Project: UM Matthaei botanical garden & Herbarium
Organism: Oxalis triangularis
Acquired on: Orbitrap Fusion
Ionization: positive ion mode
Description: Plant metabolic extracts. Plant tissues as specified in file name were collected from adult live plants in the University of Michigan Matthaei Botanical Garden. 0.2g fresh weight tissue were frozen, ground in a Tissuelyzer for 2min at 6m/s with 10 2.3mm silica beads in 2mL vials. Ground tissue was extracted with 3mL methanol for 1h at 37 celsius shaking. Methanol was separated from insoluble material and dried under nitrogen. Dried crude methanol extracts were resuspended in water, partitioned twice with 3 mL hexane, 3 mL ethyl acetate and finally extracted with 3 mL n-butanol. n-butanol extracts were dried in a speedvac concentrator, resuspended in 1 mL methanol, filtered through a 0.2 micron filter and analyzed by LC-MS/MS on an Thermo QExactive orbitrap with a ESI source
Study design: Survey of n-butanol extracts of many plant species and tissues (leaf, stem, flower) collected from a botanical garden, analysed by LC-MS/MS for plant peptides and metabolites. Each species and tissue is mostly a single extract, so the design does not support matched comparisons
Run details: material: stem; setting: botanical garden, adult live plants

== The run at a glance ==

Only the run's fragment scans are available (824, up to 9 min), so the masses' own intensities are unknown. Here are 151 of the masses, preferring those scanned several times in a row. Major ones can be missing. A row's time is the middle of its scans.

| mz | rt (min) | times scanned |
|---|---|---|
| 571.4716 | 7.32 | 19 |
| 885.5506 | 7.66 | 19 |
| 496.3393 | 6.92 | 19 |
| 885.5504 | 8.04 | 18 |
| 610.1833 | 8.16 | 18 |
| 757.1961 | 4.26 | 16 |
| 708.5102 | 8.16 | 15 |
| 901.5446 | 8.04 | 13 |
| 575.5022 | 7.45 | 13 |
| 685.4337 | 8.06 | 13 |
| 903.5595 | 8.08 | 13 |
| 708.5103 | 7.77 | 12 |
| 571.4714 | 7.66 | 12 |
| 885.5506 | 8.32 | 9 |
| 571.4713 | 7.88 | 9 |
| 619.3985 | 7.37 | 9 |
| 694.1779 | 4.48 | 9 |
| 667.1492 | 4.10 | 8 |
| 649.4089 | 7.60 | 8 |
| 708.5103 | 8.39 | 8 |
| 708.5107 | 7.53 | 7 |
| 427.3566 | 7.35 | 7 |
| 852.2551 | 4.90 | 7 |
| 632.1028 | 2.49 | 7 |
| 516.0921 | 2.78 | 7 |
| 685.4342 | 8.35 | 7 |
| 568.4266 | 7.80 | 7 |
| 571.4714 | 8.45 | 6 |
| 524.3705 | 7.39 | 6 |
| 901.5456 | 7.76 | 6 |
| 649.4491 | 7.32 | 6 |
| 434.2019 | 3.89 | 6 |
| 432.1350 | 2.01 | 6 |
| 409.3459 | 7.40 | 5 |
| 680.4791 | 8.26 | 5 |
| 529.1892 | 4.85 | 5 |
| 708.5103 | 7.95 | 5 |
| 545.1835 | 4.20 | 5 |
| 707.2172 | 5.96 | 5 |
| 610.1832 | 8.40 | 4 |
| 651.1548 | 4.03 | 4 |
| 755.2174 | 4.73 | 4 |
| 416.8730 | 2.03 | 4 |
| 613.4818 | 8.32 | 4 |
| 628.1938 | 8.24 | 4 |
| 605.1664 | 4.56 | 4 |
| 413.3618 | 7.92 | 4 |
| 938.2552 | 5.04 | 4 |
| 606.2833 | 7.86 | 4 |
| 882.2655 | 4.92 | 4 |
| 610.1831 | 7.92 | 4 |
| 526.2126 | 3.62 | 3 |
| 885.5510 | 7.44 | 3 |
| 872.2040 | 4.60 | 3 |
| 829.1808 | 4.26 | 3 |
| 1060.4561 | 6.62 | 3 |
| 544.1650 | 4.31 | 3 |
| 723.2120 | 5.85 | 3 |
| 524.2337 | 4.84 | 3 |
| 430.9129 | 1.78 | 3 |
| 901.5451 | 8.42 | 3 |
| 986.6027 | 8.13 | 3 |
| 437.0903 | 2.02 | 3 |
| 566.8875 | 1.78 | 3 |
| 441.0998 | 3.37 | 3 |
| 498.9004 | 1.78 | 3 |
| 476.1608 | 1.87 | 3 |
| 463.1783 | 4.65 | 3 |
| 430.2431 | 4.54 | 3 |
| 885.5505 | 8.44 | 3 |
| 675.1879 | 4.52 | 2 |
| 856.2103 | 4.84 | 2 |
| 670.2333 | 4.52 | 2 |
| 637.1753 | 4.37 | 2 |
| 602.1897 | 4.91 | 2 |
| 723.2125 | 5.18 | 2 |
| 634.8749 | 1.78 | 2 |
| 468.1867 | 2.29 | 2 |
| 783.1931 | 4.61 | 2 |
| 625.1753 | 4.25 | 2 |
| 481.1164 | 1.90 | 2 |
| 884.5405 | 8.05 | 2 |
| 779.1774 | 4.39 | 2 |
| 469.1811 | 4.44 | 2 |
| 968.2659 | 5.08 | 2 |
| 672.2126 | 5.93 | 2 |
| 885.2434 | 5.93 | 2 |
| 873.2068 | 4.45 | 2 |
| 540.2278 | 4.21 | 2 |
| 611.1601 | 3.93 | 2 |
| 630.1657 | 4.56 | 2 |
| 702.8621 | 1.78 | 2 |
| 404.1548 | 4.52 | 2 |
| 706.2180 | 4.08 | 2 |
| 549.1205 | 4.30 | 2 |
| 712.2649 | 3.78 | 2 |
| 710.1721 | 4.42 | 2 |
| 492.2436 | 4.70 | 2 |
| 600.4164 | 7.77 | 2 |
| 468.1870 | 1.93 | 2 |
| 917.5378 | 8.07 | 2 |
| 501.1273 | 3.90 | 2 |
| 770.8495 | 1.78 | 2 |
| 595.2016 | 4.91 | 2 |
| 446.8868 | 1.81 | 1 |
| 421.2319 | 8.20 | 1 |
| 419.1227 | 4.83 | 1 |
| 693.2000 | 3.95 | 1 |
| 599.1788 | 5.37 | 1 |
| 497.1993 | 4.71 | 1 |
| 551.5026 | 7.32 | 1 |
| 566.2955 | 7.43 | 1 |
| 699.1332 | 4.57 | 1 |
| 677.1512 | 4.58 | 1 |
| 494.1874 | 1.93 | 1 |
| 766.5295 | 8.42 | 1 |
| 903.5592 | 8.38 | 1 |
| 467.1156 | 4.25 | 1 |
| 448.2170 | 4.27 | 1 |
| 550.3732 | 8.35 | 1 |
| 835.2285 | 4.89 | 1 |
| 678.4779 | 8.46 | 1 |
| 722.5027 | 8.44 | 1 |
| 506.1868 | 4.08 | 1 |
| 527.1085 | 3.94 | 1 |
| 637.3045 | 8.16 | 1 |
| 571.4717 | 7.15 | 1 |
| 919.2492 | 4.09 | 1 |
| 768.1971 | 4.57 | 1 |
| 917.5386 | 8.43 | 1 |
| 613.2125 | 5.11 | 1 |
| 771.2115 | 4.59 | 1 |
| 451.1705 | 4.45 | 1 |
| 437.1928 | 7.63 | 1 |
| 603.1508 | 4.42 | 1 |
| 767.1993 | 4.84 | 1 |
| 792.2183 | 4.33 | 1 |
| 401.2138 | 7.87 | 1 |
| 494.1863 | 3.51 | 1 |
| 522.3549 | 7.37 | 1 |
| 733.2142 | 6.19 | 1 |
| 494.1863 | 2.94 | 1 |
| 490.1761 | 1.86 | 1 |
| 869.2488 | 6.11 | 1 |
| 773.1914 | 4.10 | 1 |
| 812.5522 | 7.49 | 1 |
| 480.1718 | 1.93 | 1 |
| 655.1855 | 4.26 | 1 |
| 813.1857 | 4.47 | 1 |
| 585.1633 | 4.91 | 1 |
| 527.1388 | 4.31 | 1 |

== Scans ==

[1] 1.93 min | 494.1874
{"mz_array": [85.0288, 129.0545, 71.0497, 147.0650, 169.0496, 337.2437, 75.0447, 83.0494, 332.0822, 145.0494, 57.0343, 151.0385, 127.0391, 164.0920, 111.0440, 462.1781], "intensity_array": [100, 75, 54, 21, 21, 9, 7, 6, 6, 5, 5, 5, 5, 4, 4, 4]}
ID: Tentatively COc1cc(C(=O)O)ccc1OC1OC(CO)C(O)C(O)C1OC1OC(C)C(O)C(O)C1O or a related isomer (C20H28O13, [M+NH4]+).
Annotated peaks: m/z 332.0822 C9H18NO12+; m/z 169.0496 C8H9O4+; m/z 164.0920 C6H14NO4+; m/z 151.0385 C8H7O3+; m/z 147.0650 C6H11O4+; m/z 145.0494 C6H9O4+; m/z 129.0545 C6H9O3+; m/z 127.0391 C6H7O3+; m/z 111.0440 C6H7O2+; m/z 85.0288 C4H5O2+; m/z 83.0494 C5H7O+; m/z 75.0447 C3H7O2+; m/z 71.0497 C4H7O+; m/z 57.0343 C3H5O+

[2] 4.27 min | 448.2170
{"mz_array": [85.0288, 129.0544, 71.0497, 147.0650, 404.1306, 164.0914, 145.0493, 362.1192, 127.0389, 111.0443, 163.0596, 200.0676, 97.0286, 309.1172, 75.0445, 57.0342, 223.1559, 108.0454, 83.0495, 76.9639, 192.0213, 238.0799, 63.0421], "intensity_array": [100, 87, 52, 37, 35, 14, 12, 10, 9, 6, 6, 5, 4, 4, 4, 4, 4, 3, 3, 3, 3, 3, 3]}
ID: Tentatively CC1OC(OC2C(O)C(CO)OC(OCCc3ccccc3)C2O)C(O)C(O)C1O or a related isomer (C20H30O10, [M+NH4]+). Likely class: Organooxygen compounds.
Annotated peaks: m/z 164.0914 C6H14NO4+; m/z 163.0596 C6H11O5+; m/z 147.0650 C6H11O4+; m/z 145.0493 C6H9O4+; m/z 129.0544 C6H9O3+; m/z 127.0389 C6H7O3+; m/z 111.0443 C6H7O2+; m/z 97.0286 C5H5O2+; m/z 85.0288 C4H5O2+; m/z 71.0497 C4H7O+

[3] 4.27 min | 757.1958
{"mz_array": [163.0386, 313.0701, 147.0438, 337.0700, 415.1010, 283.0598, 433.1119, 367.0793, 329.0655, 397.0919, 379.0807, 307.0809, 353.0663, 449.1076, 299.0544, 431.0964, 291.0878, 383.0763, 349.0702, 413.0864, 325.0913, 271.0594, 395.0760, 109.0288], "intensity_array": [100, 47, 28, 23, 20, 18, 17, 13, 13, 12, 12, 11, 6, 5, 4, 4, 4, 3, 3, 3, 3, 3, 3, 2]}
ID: Ion C36H37O18+, likely [M+H]+ of C36H36O18; structure open. Likely class: Flavonoids.
Annotated peaks: m/z 449.1076 C21H21O11+; m/z 433.1119 C21H21O10+; m/z 431.0964 C21H19O10+; m/z 415.1010 C21H19O9+; m/z 397.0919 C21H17O8+; m/z 379.0807 C21H15O7+; m/z 353.0663 C19H13O7+; m/z 337.0700 C19H13O6+; m/z 329.0655 C17H13O7+; m/z 313.0701 C17H13O6+; m/z 307.0809 C15H15O7+; m/z 299.0544 C16H11O6+; m/z 283.0598 C16H11O5+; m/z 163.0386 C9H7O3+; m/z 147.0438 C9H7O2+

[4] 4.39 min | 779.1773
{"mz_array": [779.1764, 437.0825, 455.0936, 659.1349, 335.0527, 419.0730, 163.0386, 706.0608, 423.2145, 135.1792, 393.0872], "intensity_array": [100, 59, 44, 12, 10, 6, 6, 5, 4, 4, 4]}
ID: Tentatively Isovitexin 7-O-(6'''-caffeoyl)-glucopyranoside, O=C(C=Cc1ccc(O)c(O)c1)OCC1OC(Oc2cc3oc(-c4ccc(O)cc4)cc(=O)c3c(O)c2C2OC(CO)C(O)C(O)C2O)C(O)C(O)C1O or a related isomer (C36H36O18, [M+Na]+).
Annotated peaks: m/z 779.1764 precursor; m/z 659.1349 C32H28NaO14+; m/z 455.0936 C21H20NaO10+; m/z 437.0825 C21H18NaO9+; m/z 419.0730 C21H16NaO8+; m/z 335.0527 C17H12NaO6+; m/z 163.0386 C9H7O3+
Structure candidates for C36H36O18 [M+Na]+, most likely first: Isovitexin 7-O-(6'''-caffeoyl)-glucopyranoside, O=C(C=Cc1ccc(O)c(O)c1)OCC1OC(Oc2cc3oc(-c4ccc(O)cc4)cc(=O)c3c(O)c2C2OC(CO)C(O)C(O)C2O)C(O)C(O)C1O (13%); O=C(C=Cc1ccc(O)c(O)c1)OCC1OC(OC2C(c3c(O)cc4oc(-c5ccc(O)cc5)cc(=O)c4c3O)OC(CO)C(O)C2O)C(O)C(O)C1O (6%); none of these (81%)

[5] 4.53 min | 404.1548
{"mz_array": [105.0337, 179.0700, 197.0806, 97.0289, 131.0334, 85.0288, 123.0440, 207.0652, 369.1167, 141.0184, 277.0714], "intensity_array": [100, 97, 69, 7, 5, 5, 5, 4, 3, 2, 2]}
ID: Tentatively COC1C(C(=O)O)OC(OCC(O)COC(=O)c2ccccc2)C(O)C1O or a related isomer (C17H22O10, [M+NH4]+).
Annotated peaks: m/z 207.0652 C11H11O4+; m/z 197.0806 C10H13O4+; m/z 179.0700 C10H11O3+; m/z 131.0334 C5H7O4+; m/z 123.0440 C7H7O2+; m/z 105.0337 C7H5O+; m/z 97.0289 C5H5O2+; m/z 85.0288 C4H5O2+
Structure candidates for C17H22O10 [M+NH4]+, most likely first: COC1C(C(=O)O)OC(OCC(O)COC(=O)c2ccccc2)C(O)C1O (31%); COC(=O)C1OC(OCC(O)COC(=O)c2ccccc2)C(O)C(O)C1O (in silico) (5%); none of these (64%)

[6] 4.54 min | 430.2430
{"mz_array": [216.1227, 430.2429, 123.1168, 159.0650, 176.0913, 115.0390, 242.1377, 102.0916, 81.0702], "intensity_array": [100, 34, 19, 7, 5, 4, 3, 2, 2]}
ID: Likely COC(=O)CCC(=O)OCCN1C(C)(C)CC(OC(=O)CCC(=O)OC)CC1(C)C (C21H35NO8, [M+H]+).
Annotated peaks: m/z 430.2429 precursor; m/z 216.1227 C10H18NO4+; m/z 176.0913 C7H14NO4+; m/z 159.0650 C7H11O4+; m/z 123.1168 C9H15+; m/z 115.0390 C5H7O3+
Structure candidates for C21H35NO8 [M+H]+, most likely first: COC(=O)CCC(=O)OCCN1C(C)(C)CC(OC(=O)CCC(=O)OC)CC1(C)C (77%); none of these (23%)

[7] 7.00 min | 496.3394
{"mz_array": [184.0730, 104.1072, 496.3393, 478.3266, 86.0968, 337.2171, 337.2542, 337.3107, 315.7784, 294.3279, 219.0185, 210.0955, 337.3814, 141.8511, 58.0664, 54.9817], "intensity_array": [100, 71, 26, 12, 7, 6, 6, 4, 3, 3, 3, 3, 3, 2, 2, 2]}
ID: Level 3: LPC 16:0 | C24H50NO7P | [M+H]+.
Annotated peaks: m/z 496.3393 precursor; m/z 184.0730 C5H15NO4P+; m/z 104.1072 C5H14NO+; m/z 86.0968 C5H12N+

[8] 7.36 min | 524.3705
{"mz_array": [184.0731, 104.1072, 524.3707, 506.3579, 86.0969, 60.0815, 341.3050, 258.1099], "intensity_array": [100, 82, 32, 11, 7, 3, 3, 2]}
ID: LPC 18:0, C26H54NO7P, [M+H]+; lysophosphatidylcholine by its class-specific fragments. Branching and the place of the chain on the backbone are not determined.
Annotated peaks: m/z 524.3707 precursor; m/z 184.0731 C5H15NO4P+; m/z 104.1072 C5H14NO+; m/z 86.0969 C5H12N+

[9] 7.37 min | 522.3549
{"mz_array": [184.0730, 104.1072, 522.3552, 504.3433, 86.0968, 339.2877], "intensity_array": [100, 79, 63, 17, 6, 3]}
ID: Level 3: LPC 18:1 | C26H52NO7P | [M+H]+.
Annotated peaks: m/z 522.3552 precursor; m/z 504.3433 C26H51NO6P+; m/z 184.0730 C5H15NO4P+; m/z 104.1072 C5H14NO+; m/z 86.0968 C5H12N+

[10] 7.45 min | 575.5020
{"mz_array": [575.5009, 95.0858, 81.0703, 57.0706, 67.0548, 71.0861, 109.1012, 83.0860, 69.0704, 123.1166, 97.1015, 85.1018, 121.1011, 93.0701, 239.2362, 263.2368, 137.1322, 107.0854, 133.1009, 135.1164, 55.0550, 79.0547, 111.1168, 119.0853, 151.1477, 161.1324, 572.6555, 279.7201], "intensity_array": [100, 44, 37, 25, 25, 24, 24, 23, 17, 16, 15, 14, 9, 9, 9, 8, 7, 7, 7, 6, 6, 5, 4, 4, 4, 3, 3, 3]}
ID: Ion C37H67O4+, likely [M+H-H2O]+ of C37H68O5; structure open.
Annotated peaks: m/z 575.5009 precursor; m/z 263.2368 C18H31O+; m/z 239.2362 C16H31O+; m/z 161.1324 C12H17+; m/z 151.1477 C11H19+; m/z 137.1322 C10H17+; m/z 135.1164 C10H15+; m/z 133.1009 C10H13+; m/z 123.1166 C9H15+; m/z 121.1011 C9H13+; m/z 119.0853 C9H11+; m/z 111.1168 C8H15+; m/z 109.1012 C8H13+; m/z 107.0854 C8H11+; m/z 97.1015 C7H13+; m/z 95.0858 C7H11+; m/z 93.0701 C7H9+; m/z 85.1018 C6H13+; m/z 83.0860 C6H11+; m/z 81.0703 C6H9+; m/z 79.0547 C6H7+; m/z 71.0861 C5H11+; m/z 69.0704 C5H9+; m/z 67.0548 C5H7+; m/z 57.0706 C4H9+; m/z 55.0550 C4H7+

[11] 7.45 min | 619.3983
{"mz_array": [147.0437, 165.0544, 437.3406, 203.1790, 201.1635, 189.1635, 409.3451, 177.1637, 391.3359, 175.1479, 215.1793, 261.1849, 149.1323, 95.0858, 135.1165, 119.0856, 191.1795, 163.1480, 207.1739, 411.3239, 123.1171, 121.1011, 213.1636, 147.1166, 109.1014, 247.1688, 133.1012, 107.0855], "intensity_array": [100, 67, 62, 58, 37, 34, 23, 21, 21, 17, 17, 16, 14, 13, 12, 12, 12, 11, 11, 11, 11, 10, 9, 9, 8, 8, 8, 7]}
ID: Tentatively 3-O-cis-Coumaroylmaslinic acid, CC1(C)CCC2(C(=O)O)CCC3(C)C(=CCC4C5(C)CC(O)C(OC(=O)C=Cc6ccc(O)cc6)C(C)(C)C5CCC43C)C2C1 or a related isomer (C39H54O6, [M+H]+).
Annotated peaks: m/z 437.3406 C30H45O2+; m/z 409.3451 C29H45O+; m/z 391.3359 C29H43+; m/z 261.1849 C17H25O2+; m/z 247.1688 C16H23O2+; m/z 215.1793 C16H23+; m/z 213.1636 C16H21+; m/z 207.1739 C14H23O+; m/z 203.1790 C15H23+; m/z 201.1635 C15H21+; m/z 191.1795 C14H23+; m/z 189.1635 C14H21+; m/z 177.1637 C13H21+; m/z 175.1479 C13H19+; m/z 165.0544 C9H9O3+; m/z 163.1480 C12H19+; m/z 149.1323 C11H17+; m/z 147.1166 C11H15+; m/z 147.0437 C9H7O2+; m/z 135.1165 C10H15+; m/z 133.1012 C10H13+; m/z 123.1171 C9H15+; m/z 121.1011 C9H13+; m/z 119.0856 C9H11+; m/z 109.1014 C8H13+; m/z 107.0855 C8H11+; m/z 95.0858 C7H11+
Structure candidates for C39H54O6 [M+H]+, most likely first: 3-O-cis-Coumaroylmaslinic acid, CC1(C)CCC2(C(=O)O)CCC3(C)C(=CCC4C5(C)CC(O)C(OC(=O)C=Cc6ccc(O)cc6)C(C)(C)C5CCC43C)C2C1 (17%); CC1CCC2(C(=O)O)CCC3(C)C(=CCC4C5(C)CC(O)C(OC(=O)C=Cc6ccc(O)cc6)C(C)(C)C5CCC43C)C2C1C (9%); none of these (74%)

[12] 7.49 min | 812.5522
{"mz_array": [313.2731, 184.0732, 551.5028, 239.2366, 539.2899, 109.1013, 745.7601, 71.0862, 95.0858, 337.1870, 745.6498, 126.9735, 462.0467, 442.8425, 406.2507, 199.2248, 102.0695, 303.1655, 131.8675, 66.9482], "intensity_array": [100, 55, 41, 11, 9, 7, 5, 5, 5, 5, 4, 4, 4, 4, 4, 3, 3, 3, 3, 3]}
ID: [M+NH4]+ of SQDG 16:0_16:0, C41H78O12S (rule-based lipid annotation).
Annotated peaks: m/z 551.5028 C35H67O4+; m/z 539.2899 C25H47O10S+; m/z 337.1870 C15H29O8+; m/z 313.2731 C19H37O3+; m/z 239.2366 C16H31O+; m/z 109.1013 C8H13+; m/z 95.0858 C7H11+; m/z 71.0862 C5H11+

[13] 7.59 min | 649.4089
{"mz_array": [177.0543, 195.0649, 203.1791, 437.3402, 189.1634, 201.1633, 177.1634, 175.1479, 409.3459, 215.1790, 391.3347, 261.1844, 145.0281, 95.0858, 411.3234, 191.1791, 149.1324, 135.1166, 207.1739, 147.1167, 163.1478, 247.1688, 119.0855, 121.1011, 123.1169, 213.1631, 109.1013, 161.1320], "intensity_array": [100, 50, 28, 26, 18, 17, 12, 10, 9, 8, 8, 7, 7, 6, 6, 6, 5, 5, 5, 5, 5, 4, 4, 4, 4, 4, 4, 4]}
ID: Tentatively Eucalyptolic acid, COc1cc(C=CC(=O)OC2C(O)CC3(C)C(CCC4(C)C3CC=C3C5CC(C)(C)CCC5(C(=O)O)CCC34C)C2(C)C)ccc1O or a related isomer (C40H56O7, [M+H]+). Likely class: Prenol lipids.
Annotated peaks: m/z 437.3402 C30H45O2+; m/z 409.3459 C29H45O+; m/z 391.3347 C29H43+; m/z 261.1844 C17H25O2+; m/z 247.1688 C16H23O2+; m/z 215.1790 C16H23+; m/z 213.1631 C16H21+; m/z 207.1739 C14H23O+; m/z 203.1791 C15H23+; m/z 201.1633 C15H21+; m/z 195.0649 C10H11O4+; m/z 191.1791 C14H23+; m/z 189.1634 C14H21+; m/z 177.1634 C13H21+; m/z 177.0543 C10H9O3+; m/z 175.1479 C13H19+; m/z 163.1478 C12H19+; m/z 149.1324 C11H17+; m/z 147.1167 C11H15+; m/z 145.0281 C9H5O2+; m/z 135.1166 C10H15+; m/z 123.1169 C9H15+; m/z 121.1011 C9H13+; m/z 119.0855 C9H11+; m/z 95.0858 C7H11+

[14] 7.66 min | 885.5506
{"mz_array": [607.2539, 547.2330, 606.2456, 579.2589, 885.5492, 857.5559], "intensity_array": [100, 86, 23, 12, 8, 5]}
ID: Tentatively Pheophytin-b, C=Cc1c(C)c2cc3nc(c4c5[nH]c(cc6nc(cc1[nH]2)C(C=O)=C6CC)c(C)c5C(=O)C4C(=O)OC)C(CCC(=O)OCC=C(C)CCCC(C)CCCC(C)CCCC(C)C)C3C or a related isomer (C55H72N4O6, [M+H]+). Likely class: Tetrapyrroles and derivatives.
Annotated peaks: m/z 885.5492 precursor; m/z 857.5559 C54H73N4O5+; m/z 607.2539 C35H35N4O6+; m/z 606.2456 C35H34N4O6+•; m/z 579.2589 C34H35N4O5+; m/z 547.2330 C33H31N4O4+

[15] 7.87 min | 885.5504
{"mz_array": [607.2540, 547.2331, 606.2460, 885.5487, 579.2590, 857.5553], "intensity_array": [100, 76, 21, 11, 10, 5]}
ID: Tentatively Pheophytin-b, C=Cc1c(C)c2cc3nc(c4c5[nH]c(cc6nc(cc1[nH]2)C(C=O)=C6CC)c(C)c5C(=O)C4C(=O)OC)C(CCC(=O)OCC=C(C)CCCC(C)CCCC(C)CCCC(C)C)C3C or a related isomer (C55H72N4O6, [M+H]+).
Annotated peaks: m/z 885.5487 precursor; m/z 857.5553 C54H73N4O5+; m/z 607.2540 C35H35N4O6+; m/z 606.2460 C35H34N4O6+•; m/z 579.2590 C34H35N4O5+; m/z 547.2331 C33H31N4O4+

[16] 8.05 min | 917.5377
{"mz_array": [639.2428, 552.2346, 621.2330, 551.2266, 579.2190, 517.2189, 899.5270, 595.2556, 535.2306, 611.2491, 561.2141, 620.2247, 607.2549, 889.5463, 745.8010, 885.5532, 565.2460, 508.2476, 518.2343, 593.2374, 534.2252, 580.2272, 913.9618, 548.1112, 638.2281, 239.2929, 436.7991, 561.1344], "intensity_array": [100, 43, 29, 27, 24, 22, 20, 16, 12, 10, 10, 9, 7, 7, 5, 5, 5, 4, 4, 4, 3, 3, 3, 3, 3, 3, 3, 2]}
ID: Tentatively CCCCOCCOCC(O)COc1ccc(C(C)(C)c2ccc(OCC3CO3)cc2)cc1 (C27H38O6, [2M+H]+). Another ion of the same compound would help confirm this.
Annotated peaks: m/z 899.5270 C54H75O11+; m/z 889.5463 C53H77O11+; m/z 639.2428 C34H39O12+; m/z 621.2330 C34H37O11+; m/z 611.2491 C33H39O11+; m/z 607.2549 C34H39O10+; m/z 595.2556 C33H39O10+; m/z 565.2460 C32H37O9+; m/z 561.2141 C32H33O9+; m/z 552.2346 C31H36O9+•; m/z 551.2266 C31H35O9+; m/z 535.2306 C31H35O8+

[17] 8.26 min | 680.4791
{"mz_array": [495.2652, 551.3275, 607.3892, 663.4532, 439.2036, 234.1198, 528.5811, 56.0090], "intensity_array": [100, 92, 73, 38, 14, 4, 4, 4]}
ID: Likely Tris(2,4-di-tert-butylphenyl)phosphate, CC(C)(C)c1ccc(OP(=O)(Oc2ccc(C(C)(C)C)cc2C(C)(C)C)Oc2ccc(C(C)(C)C)cc2C(C)(C)C)c(C(C)(C)C)c1 (C42H63O4P, [M+NH4]+).
Annotated peaks: m/z 663.4532 C42H64O4P+; m/z 607.3892 C38H56O4P+; m/z 551.3275 C34H48O4P+; m/z 495.2652 C30H40O4P+; m/z 439.2036 C26H32O4P+
Structure candidates for C42H63O4P [M+NH4]+, most likely first: Tris(2,4-di-tert-butylphenyl)phosphate, CC(C)(C)c1ccc(OP(=O)(Oc2ccc(C(C)(C)C)cc2C(C)(C)C)Oc2ccc(C(C)(C)C)cc2C(C)(C)C)c(C(C)(C)C)c1 (71%); tris(3,5-ditert-butylphenyl) phosphate, CC(C)(C)c1cc(OP(=O)(Oc2cc(C(C)(C)C)cc(C(C)(C)C)c2)Oc2cc(C(C)(C)C)cc(C(C)(C)C)c2)cc(C(C)(C)C)c1 (4%); none of these (25%)

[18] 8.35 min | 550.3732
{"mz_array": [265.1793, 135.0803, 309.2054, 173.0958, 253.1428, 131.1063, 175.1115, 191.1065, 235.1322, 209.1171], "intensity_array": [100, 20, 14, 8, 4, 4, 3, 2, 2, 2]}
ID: Tentatively CCCCOCCOCC(O)COc1ccc(C(C)(C)c2ccc(OCC(O)COCCCC)cc2)cc1 (C31H48O7, [M+NH4]+).
Annotated peaks: m/z 309.2054 C18H29O4+; m/z 265.1793 C16H25O3+; m/z 253.1428 C14H21O4+; m/z 173.0958 C12H13O+; m/z 135.0803 C9H11O+
Structure candidates for C31H48O7 [M+NH4]+, most likely first: CCCCOCCOCC(O)COc1ccc(C(C)(C)c2ccc(OCC(O)COCCCC)cc2)cc1 (65%); CC(C)COCCOCC(O)COc1ccc(C(C)(C)c2ccc(OCC(O)COCC(C)C)cc2)cc1 (in silico) (3%); none of these (32%)

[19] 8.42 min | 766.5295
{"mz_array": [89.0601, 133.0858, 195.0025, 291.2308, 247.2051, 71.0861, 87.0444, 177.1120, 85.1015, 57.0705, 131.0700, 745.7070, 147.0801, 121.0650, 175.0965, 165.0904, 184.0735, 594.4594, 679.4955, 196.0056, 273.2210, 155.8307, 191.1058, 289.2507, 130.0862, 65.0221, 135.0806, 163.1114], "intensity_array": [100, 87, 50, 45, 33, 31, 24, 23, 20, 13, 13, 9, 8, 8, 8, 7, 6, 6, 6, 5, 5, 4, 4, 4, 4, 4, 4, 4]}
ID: Tentatively CCCCCCCCCc1ccc(OCCOCCOCCOCCOCCOCCOCCOCCOCCOCCOCCOCCO)cc1 or a related isomer (C39H72O13, [M+NH4]+).
Annotated peaks: m/z 594.4594 C31H64NO9+; m/z 291.2308 C19H31O2+; m/z 273.2210 C19H29O+; m/z 247.2051 C17H27O+; m/z 177.1120 C8H17O4+; m/z 175.0965 C8H15O4+; m/z 165.0904 C10H13O2+; m/z 147.0801 C10H11O+; m/z 133.0858 C6H13O3+; m/z 131.0700 C6H11O3+; m/z 121.0650 C8H9O+; m/z 89.0601 C4H9O2+; m/z 87.0444 C4H7O2+; m/z 85.1015 C6H13+; m/z 71.0861 C5H11+; m/z 57.0705 C4H9+
Structure candidates for C39H72O13 [M+NH4]+, most likely first: CCCCCCCCCc1ccc(OCCOCCOCCOCCOCCOCCOCCOCCOCCOCCOCCOCCO)cc1 (34%); CCCCCCC(C)(C)c1ccc(OCCOCCOCCOCCOCCOCCOCCOCCOCCOCCOCCOCCO)cc1 (10%); CCC(C)CCC(CC)c1ccc(OCCOCCOCCOCCOCCOCCOCCOCCOCCOCCOCCOCCO)cc1 (6%); CCCCC(CCCC)c1ccc(OCCOCCOCCOCCOCCOCCOCCOCCOCCOCCOCCOCCO)cc1 (3%); none of these (47%)

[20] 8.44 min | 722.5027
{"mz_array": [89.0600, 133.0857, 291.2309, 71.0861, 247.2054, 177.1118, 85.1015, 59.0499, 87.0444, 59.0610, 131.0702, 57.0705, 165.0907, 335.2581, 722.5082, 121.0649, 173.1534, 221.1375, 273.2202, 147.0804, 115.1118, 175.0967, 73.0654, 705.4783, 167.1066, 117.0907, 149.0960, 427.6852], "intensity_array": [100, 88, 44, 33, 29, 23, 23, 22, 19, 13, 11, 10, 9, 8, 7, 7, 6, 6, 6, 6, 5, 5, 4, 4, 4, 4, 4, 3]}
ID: Tentatively CCCCCCCCCc1ccc(OCCOCCOCCOCCOCCOCCOCCOCCOCCOCCOCCO)cc1 or a related isomer (C37H68O12, [M+NH4]+).
Annotated peaks: m/z 722.5082 precursor; m/z 705.4783 C37H69O12+; m/z 335.2581 C21H35O3+; m/z 291.2309 C19H31O2+; m/z 273.2202 C19H29O+; m/z 247.2054 C17H27O+; m/z 221.1375 C10H21O5+; m/z 177.1118 C8H17O4+; m/z 175.0967 C8H15O4+; m/z 173.1534 C10H21O2+; m/z 165.0907 C10H13O2+; m/z 147.0804 C10H11O+; m/z 133.0857 C6H13O3+; m/z 131.0702 C6H11O3+; m/z 121.0649 C8H9O+; m/z 115.1118 C7H15O+; m/z 89.0600 C4H9O2+; m/z 87.0444 C4H7O2+; m/z 85.1015 C6H13+; m/z 73.0654 C4H9O+; m/z 71.0861 C5H11+; m/z 59.0499 C3H7O+; m/z 57.0705 C4H9+
Structure candidates for C37H68O12 [M+NH4]+, most likely first: CCCCCCCCCc1ccc(OCCOCCOCCOCCOCCOCCOCCOCCOCCOCCOCCO)cc1 (37%); CCCCCCC(C)(C)c1ccc(OCCOCCOCCOCCOCCOCCOCCOCCOCCOCCOCCO)cc1 (11%); CCC(C)CCC(CC)c1ccc(OCCOCCOCCOCCOCCOCCOCCOCCOCCOCCOCCO)cc1 (6%); none of these (46%)

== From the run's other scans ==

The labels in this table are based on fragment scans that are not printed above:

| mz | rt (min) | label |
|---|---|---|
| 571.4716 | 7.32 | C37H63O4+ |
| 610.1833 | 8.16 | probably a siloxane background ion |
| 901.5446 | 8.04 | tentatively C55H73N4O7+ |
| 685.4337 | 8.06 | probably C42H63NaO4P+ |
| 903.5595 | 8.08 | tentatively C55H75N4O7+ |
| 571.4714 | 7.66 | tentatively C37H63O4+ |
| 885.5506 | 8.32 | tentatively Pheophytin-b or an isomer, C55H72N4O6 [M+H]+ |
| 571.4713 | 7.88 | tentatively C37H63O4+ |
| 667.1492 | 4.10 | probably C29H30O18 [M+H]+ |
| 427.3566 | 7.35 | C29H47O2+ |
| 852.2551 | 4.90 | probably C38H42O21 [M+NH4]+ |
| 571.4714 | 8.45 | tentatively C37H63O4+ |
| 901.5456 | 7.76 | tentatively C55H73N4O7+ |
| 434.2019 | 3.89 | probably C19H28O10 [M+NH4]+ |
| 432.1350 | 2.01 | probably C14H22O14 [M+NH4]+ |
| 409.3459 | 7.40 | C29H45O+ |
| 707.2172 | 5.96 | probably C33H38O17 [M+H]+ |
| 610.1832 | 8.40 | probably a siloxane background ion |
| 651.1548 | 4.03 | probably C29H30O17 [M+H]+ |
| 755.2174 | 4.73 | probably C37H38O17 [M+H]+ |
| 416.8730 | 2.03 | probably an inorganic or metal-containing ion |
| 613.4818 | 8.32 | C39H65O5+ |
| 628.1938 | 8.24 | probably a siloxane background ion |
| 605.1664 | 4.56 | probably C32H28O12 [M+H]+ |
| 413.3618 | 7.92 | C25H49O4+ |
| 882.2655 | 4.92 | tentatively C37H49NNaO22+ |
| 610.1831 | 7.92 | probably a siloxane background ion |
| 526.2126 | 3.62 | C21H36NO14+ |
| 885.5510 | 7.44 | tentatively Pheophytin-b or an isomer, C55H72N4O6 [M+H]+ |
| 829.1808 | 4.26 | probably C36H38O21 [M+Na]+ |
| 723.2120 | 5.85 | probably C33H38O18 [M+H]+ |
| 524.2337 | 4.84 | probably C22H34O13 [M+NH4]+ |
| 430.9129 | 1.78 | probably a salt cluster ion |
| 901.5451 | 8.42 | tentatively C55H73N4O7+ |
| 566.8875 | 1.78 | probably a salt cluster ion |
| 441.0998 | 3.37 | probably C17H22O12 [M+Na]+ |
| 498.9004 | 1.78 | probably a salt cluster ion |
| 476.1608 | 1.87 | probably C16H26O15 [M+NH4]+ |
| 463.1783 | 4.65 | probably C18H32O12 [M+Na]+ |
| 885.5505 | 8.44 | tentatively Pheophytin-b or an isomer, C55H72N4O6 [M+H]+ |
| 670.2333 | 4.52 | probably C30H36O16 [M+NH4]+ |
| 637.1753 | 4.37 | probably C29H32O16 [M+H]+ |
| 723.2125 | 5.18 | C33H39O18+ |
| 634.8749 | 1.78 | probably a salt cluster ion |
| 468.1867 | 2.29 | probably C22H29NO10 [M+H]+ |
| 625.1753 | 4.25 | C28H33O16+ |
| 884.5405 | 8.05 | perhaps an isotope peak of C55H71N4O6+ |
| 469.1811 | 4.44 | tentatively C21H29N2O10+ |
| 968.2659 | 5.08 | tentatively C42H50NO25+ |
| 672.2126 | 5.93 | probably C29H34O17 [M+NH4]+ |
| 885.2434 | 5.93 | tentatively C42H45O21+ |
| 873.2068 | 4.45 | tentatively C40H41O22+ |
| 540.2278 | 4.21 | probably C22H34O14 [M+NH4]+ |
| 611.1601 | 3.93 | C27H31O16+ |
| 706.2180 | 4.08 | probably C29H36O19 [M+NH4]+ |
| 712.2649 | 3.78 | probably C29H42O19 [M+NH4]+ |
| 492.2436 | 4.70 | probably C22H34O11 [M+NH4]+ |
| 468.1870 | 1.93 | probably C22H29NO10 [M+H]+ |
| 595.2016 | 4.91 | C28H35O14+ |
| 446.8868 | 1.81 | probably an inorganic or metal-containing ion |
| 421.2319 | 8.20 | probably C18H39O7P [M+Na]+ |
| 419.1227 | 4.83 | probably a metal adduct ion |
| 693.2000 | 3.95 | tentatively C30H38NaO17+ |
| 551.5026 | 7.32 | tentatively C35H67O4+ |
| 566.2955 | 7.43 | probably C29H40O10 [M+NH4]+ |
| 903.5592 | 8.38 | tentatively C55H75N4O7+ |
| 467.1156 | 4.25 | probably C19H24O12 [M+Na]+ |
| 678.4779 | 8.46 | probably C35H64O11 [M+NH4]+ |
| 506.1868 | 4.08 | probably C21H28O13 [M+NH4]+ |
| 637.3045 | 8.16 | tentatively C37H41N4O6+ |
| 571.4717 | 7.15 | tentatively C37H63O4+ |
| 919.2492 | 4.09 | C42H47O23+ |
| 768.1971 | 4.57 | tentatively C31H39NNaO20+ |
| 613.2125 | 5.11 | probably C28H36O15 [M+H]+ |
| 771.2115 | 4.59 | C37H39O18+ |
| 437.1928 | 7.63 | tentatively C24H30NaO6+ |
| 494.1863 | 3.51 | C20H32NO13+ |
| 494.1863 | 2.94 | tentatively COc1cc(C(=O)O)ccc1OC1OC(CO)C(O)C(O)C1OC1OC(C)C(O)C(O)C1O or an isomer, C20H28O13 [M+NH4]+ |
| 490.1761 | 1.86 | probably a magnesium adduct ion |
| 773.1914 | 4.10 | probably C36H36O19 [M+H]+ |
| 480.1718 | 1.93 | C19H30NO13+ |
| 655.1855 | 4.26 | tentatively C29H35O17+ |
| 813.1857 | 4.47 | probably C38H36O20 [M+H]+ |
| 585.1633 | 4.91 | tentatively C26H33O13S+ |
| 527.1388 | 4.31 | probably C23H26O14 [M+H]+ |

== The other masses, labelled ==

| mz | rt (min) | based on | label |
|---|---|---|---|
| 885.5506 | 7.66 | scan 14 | tentatively Pheophytin-b or an isomer, C55H72N4O6 [M+H]+ |
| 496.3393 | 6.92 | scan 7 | LPC 16:0, C24H50NO7P [M+H]+ |
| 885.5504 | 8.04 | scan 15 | tentatively Pheophytin-b or an isomer, C55H72N4O6 [M+H]+ |
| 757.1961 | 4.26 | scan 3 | probably C36H36O18 [M+H]+ |
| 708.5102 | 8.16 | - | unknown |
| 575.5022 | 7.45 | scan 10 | probably C37H68O5 [M+H-H2O]+ |
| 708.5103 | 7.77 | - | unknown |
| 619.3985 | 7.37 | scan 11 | tentatively 3-O-cis-Coumaroylmaslinic acid or an isomer, C39H54O6 [M+H]+ |
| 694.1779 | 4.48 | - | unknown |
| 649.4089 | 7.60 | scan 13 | tentatively Eucalyptolic acid or an isomer, C40H56O7 [M+H]+ |
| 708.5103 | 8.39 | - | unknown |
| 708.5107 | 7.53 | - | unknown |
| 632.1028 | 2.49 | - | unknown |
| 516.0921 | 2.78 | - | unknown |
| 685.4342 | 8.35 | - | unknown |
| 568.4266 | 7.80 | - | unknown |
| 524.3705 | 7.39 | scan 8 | LPC 18:0, C26H54NO7P [M+H]+ |
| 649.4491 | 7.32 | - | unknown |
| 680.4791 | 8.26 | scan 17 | likely Tris(2,4-di-tert-butylphenyl)phosphate, C42H63O4P [M+NH4]+, usually a lab contaminant |
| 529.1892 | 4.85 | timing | probably [M+Na]+ of the molecule that gives 524.2337 (C22H34O13) |
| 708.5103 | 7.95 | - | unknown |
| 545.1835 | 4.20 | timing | probably [M+Na]+ of the molecule that gives 540.2278 (C22H34O14) |
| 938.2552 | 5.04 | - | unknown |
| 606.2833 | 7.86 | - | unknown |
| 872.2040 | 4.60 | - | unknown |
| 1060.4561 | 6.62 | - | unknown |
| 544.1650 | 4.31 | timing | probably [M+NH4]+ of the molecule that gives 527.1388 (C23H26O14) |
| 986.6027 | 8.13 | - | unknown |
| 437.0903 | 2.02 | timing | probably [M+Na]+ of the molecule that gives 432.1350 (C14H22O14) |
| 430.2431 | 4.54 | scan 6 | likely COC(=O)CCC(=O)OCCN1C(C)(C)CC(OC(=O)CCC(=O)OC)CC1(C)C, C21H35NO8 [M+H]+, usually a lab contaminant |
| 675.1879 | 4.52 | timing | probably [M+Na]+ of the molecule that gives 670.2333 (C30H36O16) |
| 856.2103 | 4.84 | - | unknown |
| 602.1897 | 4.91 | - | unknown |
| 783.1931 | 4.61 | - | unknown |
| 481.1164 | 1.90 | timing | probably [M+Na]+ of the molecule that gives 476.1608 (C16H26O15) |
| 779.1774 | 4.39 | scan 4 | tentatively Isovitexin 7-O-(6'''-caffeoyl)-glucopyranoside or an isomer, C36H36O18 [M+Na]+ |
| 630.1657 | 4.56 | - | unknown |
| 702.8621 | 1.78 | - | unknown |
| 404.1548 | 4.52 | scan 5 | tentatively COC1C(C(=O)O)OC(OCC(O)COC(=O)c2ccccc2)C(O)C1O or an isomer, C17H22O10 [M+NH4]+ |
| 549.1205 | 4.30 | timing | probably [M+Na]+ of the molecule that gives 527.1388 (C23H26O14) |
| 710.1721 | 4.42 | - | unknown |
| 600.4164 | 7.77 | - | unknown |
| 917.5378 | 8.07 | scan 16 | tentatively CCCCOCCOCC(O)COc1ccc(C(C)(C)c2ccc(OCC3CO3)cc2)cc1, C27H38O6 [2M+H]+, usually a lab contaminant |
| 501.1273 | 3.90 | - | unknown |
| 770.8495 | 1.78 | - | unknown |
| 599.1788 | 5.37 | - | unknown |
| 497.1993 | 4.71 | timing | probably [M+Na]+ of the molecule that gives 492.2436 (C22H34O11) |
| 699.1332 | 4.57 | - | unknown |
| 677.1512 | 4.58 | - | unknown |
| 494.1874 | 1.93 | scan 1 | tentatively COc1cc(C(=O)O)ccc1OC1OC(CO)C(O)C(O)C1OC1OC(C)C(O)C(O)C1O or an isomer, C20H28O13 [M+NH4]+ |
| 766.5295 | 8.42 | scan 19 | tentatively CCCCCCCCCc1ccc(OCCOCCOCCOCCOCCOCCOCCOCCOCCOCCOCCOCCO)cc1 or an isomer, C39H72O13 [M+NH4]+, usually a lab contaminant |
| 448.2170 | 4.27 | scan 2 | tentatively CC1OC(OC2C(O)C(CO)OC(OCCc3ccccc3)C2O)C(O)C(O)C1O or an isomer, C20H30O10 [M+NH4]+ |
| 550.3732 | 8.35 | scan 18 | tentatively CCCCOCCOCC(O)COc1ccc(C(C)(C)c2ccc(OCC(O)COCCCC)cc2)cc1, C31H48O7 [M+NH4]+, usually a lab contaminant |
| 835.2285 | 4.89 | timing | probably [M+H]+ of the molecule that gives 852.2551 (C38H42O21) |
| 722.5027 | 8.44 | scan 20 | tentatively CCCCCCCCCc1ccc(OCCOCCOCCOCCOCCOCCOCCOCCOCCOCCOCCO)cc1 or an isomer, C37H68O12 [M+NH4]+, usually a lab contaminant |
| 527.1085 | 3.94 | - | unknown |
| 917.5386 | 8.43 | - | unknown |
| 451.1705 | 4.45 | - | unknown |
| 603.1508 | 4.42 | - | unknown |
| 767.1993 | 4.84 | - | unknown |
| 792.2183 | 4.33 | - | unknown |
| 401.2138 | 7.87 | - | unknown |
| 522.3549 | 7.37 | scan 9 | LPC 18:1, C26H52NO7P [M+H]+ |
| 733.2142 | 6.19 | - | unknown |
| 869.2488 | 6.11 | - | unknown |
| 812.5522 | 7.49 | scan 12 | SQDG 16:0_16:0, C41H78O12S [M+NH4]+ |

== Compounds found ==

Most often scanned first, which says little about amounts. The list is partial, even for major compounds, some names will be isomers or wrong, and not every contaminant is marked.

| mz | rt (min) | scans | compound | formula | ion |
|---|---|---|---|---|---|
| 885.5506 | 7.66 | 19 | tentatively Pheophytin-b or an isomer | C55H72N4O6 | [M+H]+ |
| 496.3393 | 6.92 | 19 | LPC 16:0 | C24H50NO7P | [M+H]+ |
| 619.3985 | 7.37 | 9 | tentatively 3-O-cis-Coumaroylmaslinic acid or an isomer | C39H54O6 | [M+H]+ |
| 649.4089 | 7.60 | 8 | tentatively Eucalyptolic acid or an isomer | C40H56O7 | [M+H]+ |
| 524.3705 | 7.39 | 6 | LPC 18:0 | C26H54NO7P | [M+H]+ |
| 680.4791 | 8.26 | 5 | likely Tris(2,4-di-tert-butylphenyl)phosphate, usually a lab contaminant | C42H63O4P | [M+NH4]+ |
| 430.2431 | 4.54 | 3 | likely COC(=O)CCC(=O)OCCN1C(C)(C)CC(OC(=O)CCC(=O)OC)CC1(C)C, usually a lab contaminant | C21H35NO8 | [M+H]+ |
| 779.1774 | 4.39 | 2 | tentatively Isovitexin 7-O-(6'''-caffeoyl)-glucopyranoside or an isomer | C36H36O18 | [M+Na]+ |
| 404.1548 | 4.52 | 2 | tentatively COC1C(C(=O)O)OC(OCC(O)COC(=O)c2ccccc2)C(O)C1O or an isomer | C17H22O10 | [M+NH4]+ |
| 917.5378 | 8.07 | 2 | tentatively CCCCOCCOCC(O)COc1ccc(C(C)(C)c2ccc(OCC3CO3)cc2)cc1, usually a lab contaminant | C27H38O6 | [2M+H]+ |
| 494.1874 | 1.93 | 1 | tentatively COc1cc(C(=O)O)ccc1OC1OC(CO)C(O)C(O)C1OC1OC(C)C(O)C(O)C1O or an isomer | C20H28O13 | [M+NH4]+ |
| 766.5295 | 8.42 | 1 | tentatively CCCCCCCCCc1ccc(OCCOCCOCCOCCOCCOCCOCCOCCOCCOCCOCCOCCO)cc1 or an isomer, usually a lab contaminant | C39H72O13 | [M+NH4]+ |
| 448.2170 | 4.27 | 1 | tentatively CC1OC(OC2C(O)C(CO)OC(OCCc3ccccc3)C2O)C(O)C(O)C1O or an isomer | C20H30O10 | [M+NH4]+ |
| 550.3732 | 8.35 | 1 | tentatively CCCCOCCOCC(O)COc1ccc(C(C)(C)c2ccc(OCC(O)COCCCC)cc2)cc1, usually a lab contaminant | C31H48O7 | [M+NH4]+ |
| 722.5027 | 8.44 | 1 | tentatively CCCCCCCCCc1ccc(OCCOCCOCCOCCOCCOCCOCCOCCOCCOCCOCCO)cc1 or an isomer, usually a lab contaminant | C37H68O12 | [M+NH4]+ |
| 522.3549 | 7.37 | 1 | LPC 18:1 | C26H52NO7P | [M+H]+ |
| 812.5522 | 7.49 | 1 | SQDG 16:0_16:0 | C41H78O12S | [M+NH4]+ |